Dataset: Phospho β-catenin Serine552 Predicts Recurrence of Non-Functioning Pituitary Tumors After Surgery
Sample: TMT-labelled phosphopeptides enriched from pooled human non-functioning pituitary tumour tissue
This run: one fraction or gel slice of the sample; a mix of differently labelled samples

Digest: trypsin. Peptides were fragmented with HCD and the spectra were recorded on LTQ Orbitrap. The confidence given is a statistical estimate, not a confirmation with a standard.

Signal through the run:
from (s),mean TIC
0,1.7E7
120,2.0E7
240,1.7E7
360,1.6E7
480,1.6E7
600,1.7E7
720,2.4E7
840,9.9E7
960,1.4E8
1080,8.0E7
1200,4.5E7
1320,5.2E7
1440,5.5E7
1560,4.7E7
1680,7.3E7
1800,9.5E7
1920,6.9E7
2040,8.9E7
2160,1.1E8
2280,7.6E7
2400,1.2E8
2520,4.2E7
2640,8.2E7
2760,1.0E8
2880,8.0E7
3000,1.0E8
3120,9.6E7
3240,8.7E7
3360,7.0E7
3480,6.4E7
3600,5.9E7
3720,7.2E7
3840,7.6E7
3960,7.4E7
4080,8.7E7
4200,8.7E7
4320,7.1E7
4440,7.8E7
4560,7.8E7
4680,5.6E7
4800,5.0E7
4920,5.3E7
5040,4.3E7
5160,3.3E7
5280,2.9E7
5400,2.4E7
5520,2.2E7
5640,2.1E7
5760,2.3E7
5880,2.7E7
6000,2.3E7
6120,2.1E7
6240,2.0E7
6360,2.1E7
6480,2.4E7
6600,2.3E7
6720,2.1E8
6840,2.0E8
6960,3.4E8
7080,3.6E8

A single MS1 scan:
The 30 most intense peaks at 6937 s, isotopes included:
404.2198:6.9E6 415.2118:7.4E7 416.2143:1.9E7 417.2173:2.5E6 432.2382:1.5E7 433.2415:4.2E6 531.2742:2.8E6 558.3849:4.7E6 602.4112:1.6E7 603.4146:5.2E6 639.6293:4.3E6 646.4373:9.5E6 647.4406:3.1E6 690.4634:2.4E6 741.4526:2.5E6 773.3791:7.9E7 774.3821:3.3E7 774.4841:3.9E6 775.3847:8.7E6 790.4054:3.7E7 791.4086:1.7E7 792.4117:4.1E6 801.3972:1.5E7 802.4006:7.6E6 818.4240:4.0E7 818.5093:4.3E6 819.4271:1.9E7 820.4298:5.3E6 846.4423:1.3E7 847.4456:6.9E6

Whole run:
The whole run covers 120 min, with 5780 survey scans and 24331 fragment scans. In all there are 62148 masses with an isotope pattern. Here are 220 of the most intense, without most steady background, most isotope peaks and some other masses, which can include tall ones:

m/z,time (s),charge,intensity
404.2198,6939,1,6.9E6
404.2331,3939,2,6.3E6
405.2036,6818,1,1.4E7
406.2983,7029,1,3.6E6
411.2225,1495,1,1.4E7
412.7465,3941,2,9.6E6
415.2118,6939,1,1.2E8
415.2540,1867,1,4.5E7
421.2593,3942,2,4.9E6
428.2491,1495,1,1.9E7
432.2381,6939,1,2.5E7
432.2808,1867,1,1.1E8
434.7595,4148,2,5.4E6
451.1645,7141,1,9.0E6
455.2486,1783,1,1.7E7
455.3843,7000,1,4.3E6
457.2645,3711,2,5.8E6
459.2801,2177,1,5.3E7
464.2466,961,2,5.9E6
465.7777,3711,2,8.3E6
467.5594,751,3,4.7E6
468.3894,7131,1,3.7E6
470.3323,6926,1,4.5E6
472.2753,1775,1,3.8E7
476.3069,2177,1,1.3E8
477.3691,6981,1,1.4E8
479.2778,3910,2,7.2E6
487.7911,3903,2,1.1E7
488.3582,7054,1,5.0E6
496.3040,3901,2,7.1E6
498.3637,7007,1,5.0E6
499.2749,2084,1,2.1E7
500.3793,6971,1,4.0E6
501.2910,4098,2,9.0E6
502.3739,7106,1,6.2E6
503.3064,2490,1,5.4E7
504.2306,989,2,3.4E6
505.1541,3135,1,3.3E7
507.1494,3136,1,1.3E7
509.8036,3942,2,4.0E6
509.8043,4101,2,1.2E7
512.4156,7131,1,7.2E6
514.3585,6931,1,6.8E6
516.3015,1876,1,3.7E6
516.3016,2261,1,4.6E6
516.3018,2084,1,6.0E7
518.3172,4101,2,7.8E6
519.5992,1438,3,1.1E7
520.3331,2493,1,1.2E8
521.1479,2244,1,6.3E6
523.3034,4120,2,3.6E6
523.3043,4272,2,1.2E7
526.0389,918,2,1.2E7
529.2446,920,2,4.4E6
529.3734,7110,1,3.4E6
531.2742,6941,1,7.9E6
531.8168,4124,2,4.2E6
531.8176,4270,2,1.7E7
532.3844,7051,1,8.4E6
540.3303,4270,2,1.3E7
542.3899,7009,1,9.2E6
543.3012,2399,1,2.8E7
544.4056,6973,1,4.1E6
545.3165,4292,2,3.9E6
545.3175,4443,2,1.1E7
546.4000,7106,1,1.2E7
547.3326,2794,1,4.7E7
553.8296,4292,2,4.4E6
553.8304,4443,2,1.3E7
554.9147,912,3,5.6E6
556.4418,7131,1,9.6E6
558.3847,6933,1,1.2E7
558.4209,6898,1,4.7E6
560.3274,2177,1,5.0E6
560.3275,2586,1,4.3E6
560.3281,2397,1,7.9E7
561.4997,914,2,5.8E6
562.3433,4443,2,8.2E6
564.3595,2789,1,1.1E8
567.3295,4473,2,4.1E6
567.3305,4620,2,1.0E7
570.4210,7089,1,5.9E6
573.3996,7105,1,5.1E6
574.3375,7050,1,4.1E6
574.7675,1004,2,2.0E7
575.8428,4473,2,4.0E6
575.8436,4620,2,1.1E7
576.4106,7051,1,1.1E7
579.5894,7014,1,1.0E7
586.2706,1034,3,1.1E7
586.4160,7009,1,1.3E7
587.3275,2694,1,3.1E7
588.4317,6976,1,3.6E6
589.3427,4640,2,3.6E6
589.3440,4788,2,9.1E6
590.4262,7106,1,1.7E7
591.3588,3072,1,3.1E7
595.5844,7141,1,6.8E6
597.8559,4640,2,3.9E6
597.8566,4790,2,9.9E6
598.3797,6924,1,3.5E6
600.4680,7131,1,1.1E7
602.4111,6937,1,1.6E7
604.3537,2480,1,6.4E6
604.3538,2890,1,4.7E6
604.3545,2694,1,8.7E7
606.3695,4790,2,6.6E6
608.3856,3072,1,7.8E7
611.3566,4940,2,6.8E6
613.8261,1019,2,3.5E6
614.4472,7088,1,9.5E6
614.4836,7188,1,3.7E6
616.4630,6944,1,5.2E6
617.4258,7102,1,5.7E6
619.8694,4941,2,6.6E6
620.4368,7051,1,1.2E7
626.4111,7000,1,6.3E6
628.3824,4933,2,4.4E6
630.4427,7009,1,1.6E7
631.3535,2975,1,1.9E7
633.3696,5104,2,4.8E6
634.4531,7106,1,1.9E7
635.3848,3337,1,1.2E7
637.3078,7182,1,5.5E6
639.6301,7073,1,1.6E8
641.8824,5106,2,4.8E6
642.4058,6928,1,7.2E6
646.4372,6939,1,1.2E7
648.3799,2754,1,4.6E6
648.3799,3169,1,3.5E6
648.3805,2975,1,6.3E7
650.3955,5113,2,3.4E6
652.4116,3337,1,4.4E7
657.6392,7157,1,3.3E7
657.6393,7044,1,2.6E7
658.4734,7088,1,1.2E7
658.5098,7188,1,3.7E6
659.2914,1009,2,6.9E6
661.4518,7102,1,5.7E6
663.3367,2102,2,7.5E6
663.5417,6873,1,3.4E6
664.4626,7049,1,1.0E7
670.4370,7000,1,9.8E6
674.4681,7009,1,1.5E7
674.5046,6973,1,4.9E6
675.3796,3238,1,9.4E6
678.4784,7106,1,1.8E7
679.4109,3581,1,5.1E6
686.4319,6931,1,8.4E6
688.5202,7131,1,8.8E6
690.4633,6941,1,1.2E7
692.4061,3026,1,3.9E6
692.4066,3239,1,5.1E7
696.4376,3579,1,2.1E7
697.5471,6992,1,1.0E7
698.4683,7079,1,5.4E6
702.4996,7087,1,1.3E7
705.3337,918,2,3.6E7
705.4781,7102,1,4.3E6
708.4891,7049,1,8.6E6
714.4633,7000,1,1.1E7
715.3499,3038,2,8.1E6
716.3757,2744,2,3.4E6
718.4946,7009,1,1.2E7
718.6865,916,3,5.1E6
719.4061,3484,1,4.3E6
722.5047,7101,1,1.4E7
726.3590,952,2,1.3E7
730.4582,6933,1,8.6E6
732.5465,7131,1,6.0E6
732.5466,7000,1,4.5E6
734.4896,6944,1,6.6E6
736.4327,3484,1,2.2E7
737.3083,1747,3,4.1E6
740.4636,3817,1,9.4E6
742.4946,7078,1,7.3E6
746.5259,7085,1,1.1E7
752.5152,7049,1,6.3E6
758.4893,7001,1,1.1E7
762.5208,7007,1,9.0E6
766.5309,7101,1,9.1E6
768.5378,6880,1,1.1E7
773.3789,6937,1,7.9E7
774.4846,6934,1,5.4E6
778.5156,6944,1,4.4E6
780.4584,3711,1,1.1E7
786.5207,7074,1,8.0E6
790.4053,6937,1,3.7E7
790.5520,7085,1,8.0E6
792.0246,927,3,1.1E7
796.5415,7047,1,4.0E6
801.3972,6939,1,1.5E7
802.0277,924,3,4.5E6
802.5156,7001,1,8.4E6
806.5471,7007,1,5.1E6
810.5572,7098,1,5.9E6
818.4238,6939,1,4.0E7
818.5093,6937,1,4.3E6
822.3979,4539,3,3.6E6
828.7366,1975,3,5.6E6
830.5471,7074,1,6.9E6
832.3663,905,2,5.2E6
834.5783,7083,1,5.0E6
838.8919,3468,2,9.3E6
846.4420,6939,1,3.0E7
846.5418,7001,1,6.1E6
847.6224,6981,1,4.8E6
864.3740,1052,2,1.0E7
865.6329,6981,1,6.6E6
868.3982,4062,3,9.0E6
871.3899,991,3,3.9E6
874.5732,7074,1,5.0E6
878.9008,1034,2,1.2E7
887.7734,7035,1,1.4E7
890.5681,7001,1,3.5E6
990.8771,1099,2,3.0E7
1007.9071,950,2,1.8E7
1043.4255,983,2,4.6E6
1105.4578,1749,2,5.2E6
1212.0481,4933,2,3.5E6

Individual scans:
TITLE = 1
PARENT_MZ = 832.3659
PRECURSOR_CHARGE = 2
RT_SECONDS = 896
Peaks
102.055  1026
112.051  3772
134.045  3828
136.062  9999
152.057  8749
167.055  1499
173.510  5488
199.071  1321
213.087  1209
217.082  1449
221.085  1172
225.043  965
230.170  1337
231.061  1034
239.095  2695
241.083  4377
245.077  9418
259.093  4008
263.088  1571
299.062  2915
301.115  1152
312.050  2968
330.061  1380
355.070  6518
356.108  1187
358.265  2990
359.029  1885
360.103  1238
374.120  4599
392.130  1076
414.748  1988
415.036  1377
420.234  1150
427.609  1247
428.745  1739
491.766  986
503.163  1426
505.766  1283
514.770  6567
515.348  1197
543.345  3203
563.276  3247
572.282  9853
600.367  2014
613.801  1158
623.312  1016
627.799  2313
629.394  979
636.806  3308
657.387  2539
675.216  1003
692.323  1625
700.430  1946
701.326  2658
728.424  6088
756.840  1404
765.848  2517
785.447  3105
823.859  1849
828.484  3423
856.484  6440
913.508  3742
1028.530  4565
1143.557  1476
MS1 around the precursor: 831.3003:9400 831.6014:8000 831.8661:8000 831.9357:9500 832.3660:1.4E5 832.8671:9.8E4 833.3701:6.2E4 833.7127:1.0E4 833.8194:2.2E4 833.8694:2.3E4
Leading candidate: K(+229.16)GQGGAGAGDDEEED - 98%
Protein: Small ribosomal subunit protein uS4 (RPS9, P46781)
Peak assignments: {"b11++": 572.282, "y2-H2O": 245.077, "b10++": 514.770, "b8": 856.484, "b6": 728.424, "y3-H2O": 374.120, "b10": 1028.530, "internal EE-H2O": 241.083, "internal EE": 259.093, "y1": 134.045, "b9": 913.508, "a8": 828.484, "b12++": 636.806, "b11-H2O++": 563.276, "b3": 543.345, "b7": 785.447, "b13++": 701.326, "b5": 657.387, "b14++": 765.848, "b12-H2O++": 627.799, "b4": 600.367, "a6": 700.430, "precursor-NH3++": 823.859, "b8++": 428.745, "b13-H2O++": 692.323, "y2": 263.088, "b11": 1143.557, "y4-H2O": 503.163, "b14-H2O++": 756.840, "whole tag": 230.170, "b10-H2O++": 505.766, "internal DDE": 360.103, "a3": 515.348, "internal GAGD": 301.115, "b8-NH3++": 420.234, "y3": 392.130, "internal DD": 231.061, "imm. E": 102.055, "a5": 629.394}

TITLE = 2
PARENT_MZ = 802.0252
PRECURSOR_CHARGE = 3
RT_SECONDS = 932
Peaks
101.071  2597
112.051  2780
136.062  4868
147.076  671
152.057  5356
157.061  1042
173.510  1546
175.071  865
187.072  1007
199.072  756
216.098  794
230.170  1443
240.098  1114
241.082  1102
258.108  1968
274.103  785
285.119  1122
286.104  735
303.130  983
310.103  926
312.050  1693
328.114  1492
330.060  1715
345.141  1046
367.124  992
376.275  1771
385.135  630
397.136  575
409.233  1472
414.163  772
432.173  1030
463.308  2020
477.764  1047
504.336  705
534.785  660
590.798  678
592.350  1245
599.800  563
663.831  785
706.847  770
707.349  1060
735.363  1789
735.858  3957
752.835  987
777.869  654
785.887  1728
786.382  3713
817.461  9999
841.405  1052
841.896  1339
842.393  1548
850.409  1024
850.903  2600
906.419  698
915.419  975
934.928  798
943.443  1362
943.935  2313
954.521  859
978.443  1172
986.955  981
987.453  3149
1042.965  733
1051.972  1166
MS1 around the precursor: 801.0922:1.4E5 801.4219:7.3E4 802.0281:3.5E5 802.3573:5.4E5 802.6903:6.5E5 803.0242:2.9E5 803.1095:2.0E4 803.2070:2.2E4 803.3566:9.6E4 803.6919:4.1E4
Leading candidate: SSQESGEETGSQENHPQESK(+229.16) - 99%
Protein: Secretogranin-1 (CHGB, P05060)
Peak assignments: {"y5": 817.461, "imm. Q": 101.071, "y2": 463.308, "internal QE": 258.108, "y11++": 735.363, "y1": 376.275, "y12++": 785.887, "y13-NH3++ iso1": 842.393, "y5++": 409.233, "whole tag": 230.170, "y15++": 943.443, "y13-NH3++": 841.896, "y3": 592.350, "y16-NH3++": 978.443, "b3-H2O": 285.119, "internal QE-H2O": 240.098, "y10++ iso1": 707.349, "y13-H2O++": 841.405, "y6++": 477.764, "internal SQE": 345.141, "b2-H2O": 157.061, "b4": 432.173, "y13++": 850.409, "internal GE": 187.072, "b3": 303.130, "y16++": 986.955, "b2": 175.071, "y6": 954.521, "y15-NH3++": 934.928, "internal SQ": 216.098, "internal ESG": 274.103, "b4-H2O": 414.163, "y10++": 706.847, "b3-NH3": 286.104, "y17-NH3++": 1042.965, "y14-NH3++": 906.419, "y8-NH3++": 590.798, "a2": 147.076, "y7++": 534.785}

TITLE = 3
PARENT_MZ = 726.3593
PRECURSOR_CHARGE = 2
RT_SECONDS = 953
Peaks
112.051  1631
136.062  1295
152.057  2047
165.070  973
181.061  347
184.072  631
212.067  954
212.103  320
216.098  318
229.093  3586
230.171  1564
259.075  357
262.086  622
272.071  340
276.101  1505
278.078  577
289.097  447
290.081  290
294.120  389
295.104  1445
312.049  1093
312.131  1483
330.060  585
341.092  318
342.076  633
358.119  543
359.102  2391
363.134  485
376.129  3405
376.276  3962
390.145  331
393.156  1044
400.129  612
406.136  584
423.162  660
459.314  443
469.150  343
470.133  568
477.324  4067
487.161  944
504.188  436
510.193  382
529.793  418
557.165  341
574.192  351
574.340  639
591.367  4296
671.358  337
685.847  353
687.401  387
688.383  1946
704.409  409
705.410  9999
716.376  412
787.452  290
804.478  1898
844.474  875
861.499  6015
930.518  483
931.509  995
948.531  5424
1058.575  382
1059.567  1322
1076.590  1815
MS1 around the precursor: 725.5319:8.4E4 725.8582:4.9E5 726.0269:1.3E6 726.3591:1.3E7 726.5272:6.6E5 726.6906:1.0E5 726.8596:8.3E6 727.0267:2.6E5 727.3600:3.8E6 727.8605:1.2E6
Leading candidate: NNM(+15.99)QSGVNNTK(+229.16) - 99%
Protein: NADH dehydrogenase [ubiquinone] iron-sulfur protein 4, mitochondrial (NDUFS4, O43181)
Peak assignments: {"y4": 705.410, "y6": 861.499, "y7": 948.531, "y3": 591.367, "y2": 477.324, "y1": 376.276, "b2": 229.093, "b3": 376.129, "b3-NH3": 359.102, "y4-NH3": 688.383, "y5": 804.478, "y8": 1076.590, "whole tag": 230.171, "internal M(+15.99)Q": 276.101, "b3-CH4SO": 312.131, "y8-NH3": 1059.567, "y7-NH3": 931.509, "b2-NH3": 212.067, "b4-NH3": 487.161, "y6-NH3": 844.474, "y3-NH3": 574.340, "internal NM(+15.99)": 262.086, "b3-H2O": 358.119, "internal M(+15.99)QS": 363.134, "y7-H2O": 930.518, "y2-H2O": 459.314, "b4": 504.188, "y8-H2O++": 529.793, "y4-H2O": 687.401, "y8-H2O": 1058.575, "b5-NH3": 574.192, "internal NM(+15.99)Q": 390.145, "internal QS": 216.098, "y5-NH3": 787.452}

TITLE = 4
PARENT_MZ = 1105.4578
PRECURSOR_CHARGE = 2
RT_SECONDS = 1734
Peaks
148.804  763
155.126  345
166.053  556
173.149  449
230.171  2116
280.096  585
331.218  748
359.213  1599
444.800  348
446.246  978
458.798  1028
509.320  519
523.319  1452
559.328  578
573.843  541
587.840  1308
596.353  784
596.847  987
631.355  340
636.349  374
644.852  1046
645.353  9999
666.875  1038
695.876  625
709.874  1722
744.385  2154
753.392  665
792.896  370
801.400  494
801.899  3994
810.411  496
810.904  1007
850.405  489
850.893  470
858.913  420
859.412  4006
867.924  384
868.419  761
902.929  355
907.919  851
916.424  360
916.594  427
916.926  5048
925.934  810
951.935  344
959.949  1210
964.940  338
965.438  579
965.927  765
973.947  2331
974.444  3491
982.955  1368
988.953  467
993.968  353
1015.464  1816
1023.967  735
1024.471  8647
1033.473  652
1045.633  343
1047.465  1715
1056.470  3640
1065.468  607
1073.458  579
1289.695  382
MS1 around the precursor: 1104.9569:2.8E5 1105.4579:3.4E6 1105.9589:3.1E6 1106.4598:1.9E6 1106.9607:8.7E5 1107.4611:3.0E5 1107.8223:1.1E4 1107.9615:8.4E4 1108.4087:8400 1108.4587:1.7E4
Leading candidate: (+229.16)-ESLK(+229.16)EEDES(+79.97)DDDNM(+15.99) - 99%
Protein: Proteasome subunit alpha type-3 (PSMA3, P25788)
Peak assignments: {"b7++": 645.353, "b12-H3PO4++": 916.926, "b11-H3PO4++": 859.412, "b10-H3PO4++": 801.899, "precursor-H3PO4++": 1056.470, "b13-H3PO4++ iso1": 974.444, "b13-H3PO4++": 973.947, "b9-H3PO4++": 744.385, "whole tag": 230.171, "b8++": 709.874, "b1": 359.213, "b2": 446.246, "a1": 331.218, "y2": 280.096, "precursor-CH4SO++": 1073.458, "b3": 559.328, "y1": 166.053, "b10++": 850.893, "b4": 916.594, "b7": 1289.695, "b7-H2O++": 636.349, "b5": 1045.633}

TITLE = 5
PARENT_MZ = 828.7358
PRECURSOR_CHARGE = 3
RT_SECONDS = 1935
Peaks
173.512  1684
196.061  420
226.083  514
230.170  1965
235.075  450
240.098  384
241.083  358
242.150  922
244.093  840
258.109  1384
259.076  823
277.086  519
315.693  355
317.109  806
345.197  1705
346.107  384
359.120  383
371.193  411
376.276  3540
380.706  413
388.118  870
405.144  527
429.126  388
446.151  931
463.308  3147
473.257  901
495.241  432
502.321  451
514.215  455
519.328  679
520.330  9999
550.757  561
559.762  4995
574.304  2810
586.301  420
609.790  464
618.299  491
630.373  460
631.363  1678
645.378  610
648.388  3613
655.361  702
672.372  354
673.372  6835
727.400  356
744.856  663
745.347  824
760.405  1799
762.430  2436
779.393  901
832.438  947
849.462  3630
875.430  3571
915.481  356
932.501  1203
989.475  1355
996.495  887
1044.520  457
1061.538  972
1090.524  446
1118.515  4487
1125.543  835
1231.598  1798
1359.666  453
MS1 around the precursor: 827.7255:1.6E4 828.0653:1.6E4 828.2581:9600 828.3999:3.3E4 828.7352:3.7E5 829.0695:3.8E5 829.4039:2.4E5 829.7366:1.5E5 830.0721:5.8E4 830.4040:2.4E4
Leading candidate: (+229.16)-DQTVSDNELQEM(+15.99)SNQGSK(+229.16) - 99%
Protein: Clusterin (CLU, P10909)
Peak assignments: {"y3": 520.330, "b4": 673.372, "b8": 1118.515, "y6": 849.462, "y4": 648.388, "b6": 875.430, "y1": 376.276, "y2": 463.308, "b3": 574.304, "y5": 762.430, "whole tag": 230.170, "b5": 760.405, "b9": 1231.598, "b1": 345.197, "y4-NH3": 631.363, "internal QE": 258.109, "b7": 989.475, "y7-CH4SO": 932.501, "y8-CH4SO": 1061.538, "y6-NH3": 832.438, "internal SDNE": 446.151, "internal LQ": 242.150, "b2": 473.257, "y7": 996.495, "internal NE": 244.093, "y8": 1125.543, "internal EM(+15.99)-H2O": 259.076, "internal SDN": 317.109, "b4-H2O": 655.361, "a4": 645.378, "internal QEM(+15.99)": 405.144, "internal EM(+15.99)": 277.086, "internal NE-H2O": 226.083, "y9-H2O++": 618.299, "y4-H2O": 630.373, "b10": 1359.666, "y3-H2O": 502.321, "internal M(+15.99)S": 235.075, "a8": 1090.524, "internal ELQ": 371.193, "internal QE-H2O": 240.098, "internal DNE": 359.120, "y4-H2O++": 315.693}

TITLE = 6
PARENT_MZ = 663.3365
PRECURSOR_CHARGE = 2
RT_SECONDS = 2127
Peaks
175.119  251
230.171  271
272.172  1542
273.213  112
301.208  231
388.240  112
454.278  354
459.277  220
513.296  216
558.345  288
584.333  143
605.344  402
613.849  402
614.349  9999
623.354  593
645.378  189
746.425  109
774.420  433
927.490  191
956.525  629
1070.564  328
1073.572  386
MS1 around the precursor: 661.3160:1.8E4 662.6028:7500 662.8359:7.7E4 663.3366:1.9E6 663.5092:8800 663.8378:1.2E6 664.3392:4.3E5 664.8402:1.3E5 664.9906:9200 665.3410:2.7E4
Leading candidate: (+229.16)-ASAVSELS(+79.97)PR - 99%
Protein: Thyroid hormone receptor-associated protein 3 (THRAP3, Q9Y2W1)
Peak assignments: {"precursor-H3PO4++": 614.349, "y2": 272.172, "b8-H3PO4": 956.525, "b6": 774.420, "y4-H3PO4": 454.278, "b4": 558.345, "whole tag": 230.171, "y1": 175.119, "b1": 301.208, "b3": 459.277, "y9-H3PO4": 927.490, "b5": 645.378, "a1": 273.213, "b2": 388.240, "a6": 746.425}

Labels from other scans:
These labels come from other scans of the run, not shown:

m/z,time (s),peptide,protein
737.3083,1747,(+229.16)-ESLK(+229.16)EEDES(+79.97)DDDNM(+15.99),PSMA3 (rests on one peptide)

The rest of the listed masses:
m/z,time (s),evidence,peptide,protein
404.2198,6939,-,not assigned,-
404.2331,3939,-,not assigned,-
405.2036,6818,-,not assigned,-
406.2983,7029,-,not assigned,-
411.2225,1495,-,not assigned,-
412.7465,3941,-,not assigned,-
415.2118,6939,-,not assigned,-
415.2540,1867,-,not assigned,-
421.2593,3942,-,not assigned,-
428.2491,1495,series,"likely a PEG-type polymer or detergent, in a series with steps of C2H4O",-
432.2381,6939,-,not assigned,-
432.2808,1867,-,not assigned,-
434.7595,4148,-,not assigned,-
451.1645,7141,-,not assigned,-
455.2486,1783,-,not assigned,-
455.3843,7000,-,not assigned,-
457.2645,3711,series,"likely a PEG-type polymer or detergent, in a series with steps of C2H4O",-
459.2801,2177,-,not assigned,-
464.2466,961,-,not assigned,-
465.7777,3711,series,"likely a PEG-type polymer or detergent, in a series with steps of C2H4O",-
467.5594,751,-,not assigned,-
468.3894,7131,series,"likely a PEG-type polymer or detergent, in a series with steps of C2H4O",-
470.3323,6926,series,"likely a PEG-type polymer or detergent, in a series with steps of C2H4O",-
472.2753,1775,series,"likely a PEG-type polymer or detergent, in a series with steps of C2H4O",-
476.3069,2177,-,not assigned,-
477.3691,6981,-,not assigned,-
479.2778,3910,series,"likely a PEG-type polymer or detergent, in a series with steps of C2H4O",-
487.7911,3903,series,"likely a PEG-type polymer or detergent, in a series with steps of C2H4O",-
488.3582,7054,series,"likely a PEG-type polymer or detergent, in a series with steps of C2H4O",-
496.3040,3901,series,"likely a PEG-type polymer or detergent, in a series with steps of C2H4O",-
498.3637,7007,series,"likely a PEG-type polymer or detergent, in a series with steps of C2H4O",-
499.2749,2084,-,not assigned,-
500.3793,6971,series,"likely a PEG-type polymer or detergent, in a series with steps of C2H4O",-
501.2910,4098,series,"likely a PEG-type polymer or detergent, in a series with steps of C2H4O",-
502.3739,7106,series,"likely a PEG-type polymer or detergent, in a series with steps of C2H4O",-
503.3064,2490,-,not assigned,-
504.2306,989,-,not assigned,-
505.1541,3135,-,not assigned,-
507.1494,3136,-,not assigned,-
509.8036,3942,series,"likely a PEG-type polymer or detergent, in a series with steps of C2H4O",-
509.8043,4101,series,"likely a PEG-type polymer or detergent, in a series with steps of C2H4O",-
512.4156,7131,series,"likely a PEG-type polymer or detergent, in a series with steps of C2H4O",-
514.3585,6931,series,"likely a PEG-type polymer or detergent, in a series with steps of C2H4O",-
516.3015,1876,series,"likely a PEG-type polymer or detergent, in a series with steps of C2H4O",-
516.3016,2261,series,"likely a PEG-type polymer or detergent, in a series with steps of C2H4O",-
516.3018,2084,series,"likely a PEG-type polymer or detergent, in a series with steps of C2H4O",-
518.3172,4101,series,"likely a PEG-type polymer or detergent, in a series with steps of C2H4O",-
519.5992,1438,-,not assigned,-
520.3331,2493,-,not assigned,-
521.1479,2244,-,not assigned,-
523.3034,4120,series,"likely a PEG-type polymer or detergent, in a series with steps of C2H4O",-
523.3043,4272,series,"likely a PEG-type polymer or detergent, in a series with steps of C2H4O",-
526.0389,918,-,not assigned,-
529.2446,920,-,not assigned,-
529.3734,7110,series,"likely a PEG-type polymer or detergent, in a series with steps of C2H4O",-
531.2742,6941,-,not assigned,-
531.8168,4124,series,"likely a PEG-type polymer or detergent, in a series with steps of C2H4O",-
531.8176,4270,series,"likely a PEG-type polymer or detergent, in a series with steps of C2H4O",-
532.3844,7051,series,"likely a PEG-type polymer or detergent, in a series with steps of C2H4O",-
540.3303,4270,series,"likely a PEG-type polymer or detergent, in a series with steps of C2H4O",-
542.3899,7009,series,"likely a PEG-type polymer or detergent, in a series with steps of C2H4O",-
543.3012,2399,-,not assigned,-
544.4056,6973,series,"likely a PEG-type polymer or detergent, in a series with steps of C2H4O",-
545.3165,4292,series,"likely a PEG-type polymer or detergent, in a series with steps of C2H4O",-
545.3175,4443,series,"likely a PEG-type polymer or detergent, in a series with steps of C2H4O",-
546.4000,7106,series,"likely a PEG-type polymer or detergent, in a series with steps of C2H4O",-
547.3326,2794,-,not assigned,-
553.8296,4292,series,"likely a PEG-type polymer or detergent, in a series with steps of C2H4O",-
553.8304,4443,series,"likely a PEG-type polymer or detergent, in a series with steps of C2H4O",-
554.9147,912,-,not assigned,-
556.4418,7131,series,"likely a PEG-type polymer or detergent, in a series with steps of C2H4O",-
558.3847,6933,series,"likely a PEG-type polymer or detergent, in a series with steps of C2H4O",-
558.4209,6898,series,"likely a PEG-type polymer or detergent, in a series with steps of C2H4O",-
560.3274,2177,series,"likely a PEG-type polymer or detergent, in a series with steps of C2H4O",-
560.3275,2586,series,"likely a PEG-type polymer or detergent, in a series with steps of C2H4O",-
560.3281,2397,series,"likely a PEG-type polymer or detergent, in a series with steps of C2H4O",-
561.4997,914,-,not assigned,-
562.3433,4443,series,"likely a PEG-type polymer or detergent, in a series with steps of C2H4O",-
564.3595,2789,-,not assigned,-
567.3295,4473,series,"likely a PEG-type polymer or detergent, in a series with steps of C2H4O",-
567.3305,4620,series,"likely a PEG-type polymer or detergent, in a series with steps of C2H4O",-
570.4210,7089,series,"likely a PEG-type polymer or detergent, in a series with steps of C2H4O",-
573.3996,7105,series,"likely a PEG-type polymer or detergent, in a series with steps of C2H4O",-
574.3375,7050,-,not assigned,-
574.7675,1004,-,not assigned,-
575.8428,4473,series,"likely a PEG-type polymer or detergent, in a series with steps of C2H4O",-
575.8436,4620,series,"likely a PEG-type polymer or detergent, in a series with steps of C2H4O",-
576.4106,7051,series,"likely a PEG-type polymer or detergent, in a series with steps of C2H4O",-
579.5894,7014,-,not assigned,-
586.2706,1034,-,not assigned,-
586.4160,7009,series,"likely a PEG-type polymer or detergent, in a series with steps of C2H4O",-
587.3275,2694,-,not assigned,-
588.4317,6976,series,"likely a PEG-type polymer or detergent, in a series with steps of C2H4O",-
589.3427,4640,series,"likely a PEG-type polymer or detergent, in a series with steps of C2H4O",-
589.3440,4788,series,"likely a PEG-type polymer or detergent, in a series with steps of C2H4O",-
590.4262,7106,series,"likely a PEG-type polymer or detergent, in a series with steps of C2H4O",-
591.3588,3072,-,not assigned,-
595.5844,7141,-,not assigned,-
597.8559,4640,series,"likely a PEG-type polymer or detergent, in a series with steps of C2H4O",-
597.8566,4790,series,"likely a PEG-type polymer or detergent, in a series with steps of C2H4O",-
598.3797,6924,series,"likely a PEG-type polymer or detergent, in a series with steps of C2H4O",-
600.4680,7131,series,"likely a PEG-type polymer or detergent, in a series with steps of C2H4O",-
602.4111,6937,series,"likely a PEG-type polymer or detergent, in a series with steps of C2H4O",-
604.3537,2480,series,"likely a PEG-type polymer or detergent, in a series with steps of C2H4O",-
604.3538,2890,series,"likely a PEG-type polymer or detergent, in a series with steps of C2H4O",-
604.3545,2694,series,"likely a PEG-type polymer or detergent, in a series with steps of C2H4O",-
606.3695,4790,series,"likely a PEG-type polymer or detergent, in a series with steps of C2H4O",-
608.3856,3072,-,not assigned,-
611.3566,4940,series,"likely a PEG-type polymer or detergent, in a series with steps of C2H4O",-
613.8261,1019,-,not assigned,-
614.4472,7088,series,"likely a PEG-type polymer or detergent, in a series with steps of C2H4O",-
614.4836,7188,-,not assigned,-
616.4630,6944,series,"likely a PEG-type polymer or detergent, in a series with steps of C2H4O",-
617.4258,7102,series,"likely a PEG-type polymer or detergent, in a series with steps of C2H4O",-
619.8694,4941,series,"likely a PEG-type polymer or detergent, in a series with steps of C2H4O",-
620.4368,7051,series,"likely a PEG-type polymer or detergent, in a series with steps of C2H4O",-
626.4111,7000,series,"likely a PEG-type polymer or detergent, in a series with steps of C2H4O",-
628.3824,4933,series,"likely a PEG-type polymer or detergent, in a series with steps of C2H4O",-
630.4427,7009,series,"likely a PEG-type polymer or detergent, in a series with steps of C2H4O",-
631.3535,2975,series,"likely a PEG-type polymer or detergent, in a series with steps of C2H4O",-
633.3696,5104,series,"likely a PEG-type polymer or detergent, in a series with steps of C2H4O",-
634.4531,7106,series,"likely a PEG-type polymer or detergent, in a series with steps of C2H4O",-
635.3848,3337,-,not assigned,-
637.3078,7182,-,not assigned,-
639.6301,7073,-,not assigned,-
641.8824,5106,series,"likely a PEG-type polymer or detergent, in a series with steps of C2H4O",-
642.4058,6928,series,"likely a PEG-type polymer or detergent, in a series with steps of C2H4O",-
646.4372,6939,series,"likely a PEG-type polymer or detergent, in a series with steps of C2H4O",-
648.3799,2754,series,"likely a PEG-type polymer or detergent, in a series with steps of C2H4O",-
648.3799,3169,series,"likely a PEG-type polymer or detergent, in a series with steps of C2H4O",-
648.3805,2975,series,"likely a PEG-type polymer or detergent, in a series with steps of C2H4O",-
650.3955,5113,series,"likely a PEG-type polymer or detergent, in a series with steps of C2H4O",-
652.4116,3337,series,"likely a PEG-type polymer or detergent, in a series with steps of C2H4O",-
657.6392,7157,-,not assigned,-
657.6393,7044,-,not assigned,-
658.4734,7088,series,"likely a PEG-type polymer or detergent, in a series with steps of C2H4O",-
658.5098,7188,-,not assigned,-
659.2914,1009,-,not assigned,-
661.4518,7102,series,"likely a PEG-type polymer or detergent, in a series with steps of C2H4O",-
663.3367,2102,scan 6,(+229.16)-ASAVSELS(+79.97)PR,THRAP3
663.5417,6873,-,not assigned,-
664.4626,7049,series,"likely a PEG-type polymer or detergent, in a series with steps of C2H4O",-
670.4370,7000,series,"likely a PEG-type polymer or detergent, in a series with steps of C2H4O",-
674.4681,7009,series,"likely a PEG-type polymer or detergent, in a series with steps of C2H4O",-
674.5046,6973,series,"likely a PEG-type polymer or detergent, in a series with steps of C2H4O",-
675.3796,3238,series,"likely a PEG-type polymer or detergent, in a series with steps of C2H4O",-
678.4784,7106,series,"likely a PEG-type polymer or detergent, in a series with steps of C2H4O",-
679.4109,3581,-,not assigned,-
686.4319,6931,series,"likely a PEG-type polymer or detergent, in a series with steps of C2H4O",-
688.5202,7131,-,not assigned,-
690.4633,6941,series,"likely a PEG-type polymer or detergent, in a series with steps of C2H4O",-
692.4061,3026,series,"likely a PEG-type polymer or detergent, in a series with steps of C2H4O",-
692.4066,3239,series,"likely a PEG-type polymer or detergent, in a series with steps of C2H4O",-
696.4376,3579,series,"likely a PEG-type polymer or detergent, in a series with steps of C2H4O",-
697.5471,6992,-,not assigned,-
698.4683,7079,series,"likely a PEG-type polymer or detergent, in a series with steps of C2H4O",-
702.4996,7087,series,"likely a PEG-type polymer or detergent, in a series with steps of C2H4O",-
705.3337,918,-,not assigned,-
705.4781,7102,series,"likely a PEG-type polymer or detergent, in a series with steps of C2H4O",-
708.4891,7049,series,"likely a PEG-type polymer or detergent, in a series with steps of C2H4O",-
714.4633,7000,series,"likely a PEG-type polymer or detergent, in a series with steps of C2H4O",-
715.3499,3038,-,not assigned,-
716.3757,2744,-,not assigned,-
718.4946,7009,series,"likely a PEG-type polymer or detergent, in a series with steps of C2H4O",-
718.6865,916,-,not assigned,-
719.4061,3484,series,"likely a PEG-type polymer or detergent, in a series with steps of C2H4O",-
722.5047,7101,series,"likely a PEG-type polymer or detergent, in a series with steps of C2H4O",-
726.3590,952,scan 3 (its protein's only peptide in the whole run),NNM(+15.99)QSGVNNTK(+229.16),NDUFS4 (rests on one peptide)
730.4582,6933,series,"likely a PEG-type polymer or detergent, in a series with steps of C2H4O",-
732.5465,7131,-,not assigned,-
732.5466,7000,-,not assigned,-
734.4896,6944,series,"likely a PEG-type polymer or detergent, in a series with steps of C2H4O",-
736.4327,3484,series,"likely a PEG-type polymer or detergent, in a series with steps of C2H4O",-
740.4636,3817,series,"likely a PEG-type polymer or detergent, in a series with steps of C2H4O",-
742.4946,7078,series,"likely a PEG-type polymer or detergent, in a series with steps of C2H4O",-
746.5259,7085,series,"likely a PEG-type polymer or detergent, in a series with steps of C2H4O",-
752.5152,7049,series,"likely a PEG-type polymer or detergent, in a series with steps of C2H4O",-
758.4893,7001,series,"likely a PEG-type polymer or detergent, in a series with steps of C2H4O",-
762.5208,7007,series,"likely a PEG-type polymer or detergent, in a series with steps of C2H4O",-
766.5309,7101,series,"likely a PEG-type polymer or detergent, in a series with steps of C2H4O",-
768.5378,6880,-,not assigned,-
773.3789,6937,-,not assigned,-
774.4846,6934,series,"likely a PEG-type polymer or detergent, in a series with steps of C2H4O",-
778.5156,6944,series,"likely a PEG-type polymer or detergent, in a series with steps of C2H4O",-
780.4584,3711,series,"likely a PEG-type polymer or detergent, in a series with steps of C2H4O",-
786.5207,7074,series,"likely a PEG-type polymer or detergent, in a series with steps of C2H4O",-
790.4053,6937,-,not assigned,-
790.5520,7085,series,"likely a PEG-type polymer or detergent, in a series with steps of C2H4O",-
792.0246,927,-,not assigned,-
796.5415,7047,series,"likely a PEG-type polymer or detergent, in a series with steps of C2H4O",-
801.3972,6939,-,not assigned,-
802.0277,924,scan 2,SSQESGEETGSQENHPQESK(+229.16),CHGB
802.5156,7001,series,"likely a PEG-type polymer or detergent, in a series with steps of C2H4O",-
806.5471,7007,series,"likely a PEG-type polymer or detergent, in a series with steps of C2H4O",-
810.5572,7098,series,"likely a PEG-type polymer or detergent, in a series with steps of C2H4O",-
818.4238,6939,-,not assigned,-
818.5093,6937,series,"likely a PEG-type polymer or detergent, in a series with steps of C2H4O",-
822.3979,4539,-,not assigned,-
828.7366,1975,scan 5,(+229.16)-DQTVSDNELQEM(+15.99)SNQGSK(+229.16),CLU
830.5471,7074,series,"likely a PEG-type polymer or detergent, in a series with steps of C2H4O",-
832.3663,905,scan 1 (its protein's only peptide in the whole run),K(+229.16)GQGGAGAGDDEEED,RPS9 (rests on one peptide)
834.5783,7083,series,"likely a PEG-type polymer or detergent, in a series with steps of C2H4O",-
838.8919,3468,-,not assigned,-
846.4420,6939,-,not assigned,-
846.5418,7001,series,"likely a PEG-type polymer or detergent, in a series with steps of C2H4O",-
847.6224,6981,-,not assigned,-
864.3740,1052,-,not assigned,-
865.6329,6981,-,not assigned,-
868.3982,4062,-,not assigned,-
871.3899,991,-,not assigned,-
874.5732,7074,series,"likely a PEG-type polymer or detergent, in a series with steps of C2H4O",-
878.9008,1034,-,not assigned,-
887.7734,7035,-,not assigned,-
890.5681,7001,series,"likely a PEG-type polymer or detergent, in a series with steps of C2H4O",-
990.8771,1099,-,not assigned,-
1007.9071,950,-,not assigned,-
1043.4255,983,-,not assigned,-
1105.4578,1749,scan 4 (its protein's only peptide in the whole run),(+229.16)-ESLK(+229.16)EEDES(+79.97)DDDNM(+15.99),PSMA3 (rests on one peptide)
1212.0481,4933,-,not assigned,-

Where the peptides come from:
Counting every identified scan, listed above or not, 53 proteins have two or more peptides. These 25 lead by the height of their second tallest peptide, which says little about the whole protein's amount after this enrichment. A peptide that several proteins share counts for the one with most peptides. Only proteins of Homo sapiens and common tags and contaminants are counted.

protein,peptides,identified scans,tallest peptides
"Secretogranin-1 (CHGB, P05060)",14,34,4.5E6 3.0E6 2.8E6
"Spliceosome RNA helicase DDX39B (DDX39B, Q13838)",2,11,1.6E6 1.4E6
"Chromogranin-A (CHGA, P10645)",15,24,1.8E6 1.1E6 4.2E5
"Neural proliferation differentiation and control protein 1 (NPDC1, Q9NQX5)",2,3,2.3E6 1.1E6
"Tubulin alpha-1A chain (TUBA1A, Q71U36) (or a close relative)",5,18,8.6E5 4.5E5 3.1E5
"Small nuclear ribonucleoprotein F (SNRPF, P62306)",2,7,8.9E5 4.2E5
"Transitional endoplasmic reticulum ATPase (VCP, P55072)",3,6,2.4E6 4.0E5 2.9E5
"Fibrinogen beta chain (FGB, P02675)",3,9,7.0E5 3.6E5 2.1E5
"Transcription elongation factor A protein-like 3 (TCEAL3, Q969E4)",3,9,2.6E6 3.5E5 4.9E4
"Microtubule-associated protein 1B (MAP1B, P46821)",4,8,6.1E5 2.9E5 0
"Albumin (ALB, P02768)",9,12,1.0E6 2.7E5 2.5E5
"Histone H2B type 3-B (H2BC26, Q8N257) (or a close relative)",2,3,3.7E5 2.3E5
"Neurosecretory protein VGF (VGF, O15240)",4,5,1.2E6 1.9E5 3.3E4
"Nuclear ubiquitous casein and cyclin-dependent kinase substrate 1 (NUCKS1, Q9H1E3)",5,10,3.5E5 1.8E5 1.1E5
"E3 ubiquitin-protein ligase HUWE1 (HUWE1, Q7Z6Z7)",2,2,2.8E5 1.8E5
"ProSAAS (PCSK1N, Q9UHG2)",3,10,2.1E6 1.7E5 2.6E4
"14-3-3 protein epsilon (YWHAE, P62258)",2,19,2.6E6 1.6E5
"Actin, cytoplasmic 2 (ACTG1, P63261) (or a close relative)",2,6,6.0E5 1.3E5
"Serine protease 1 (PRSS1, P00760, Bos taurus), a common contaminant",2,5,8.2E5 1.3E5
"Microtubule-associated protein 2 (MAP2, P11137)",2,7,1.3E6 1.2E5
"Transformer-2 protein homolog alpha (TRA2A, Q13595)",2,3,1.7E5 1.2E5
"Secretogranin-3 (SCG3, Q8WXD2)",2,2,1.9E5 1.2E5
"Annexin A2 (ANXA2, P07355) (or a close relative)",2,2,1.7E5 1.1E5
"Protein SEC13 homolog (SEC13, P55735)",2,7,4.2E5 1.0E5
"Talin-1 (TLN1, Q9Y490)",2,4,1.0E5 9.5E4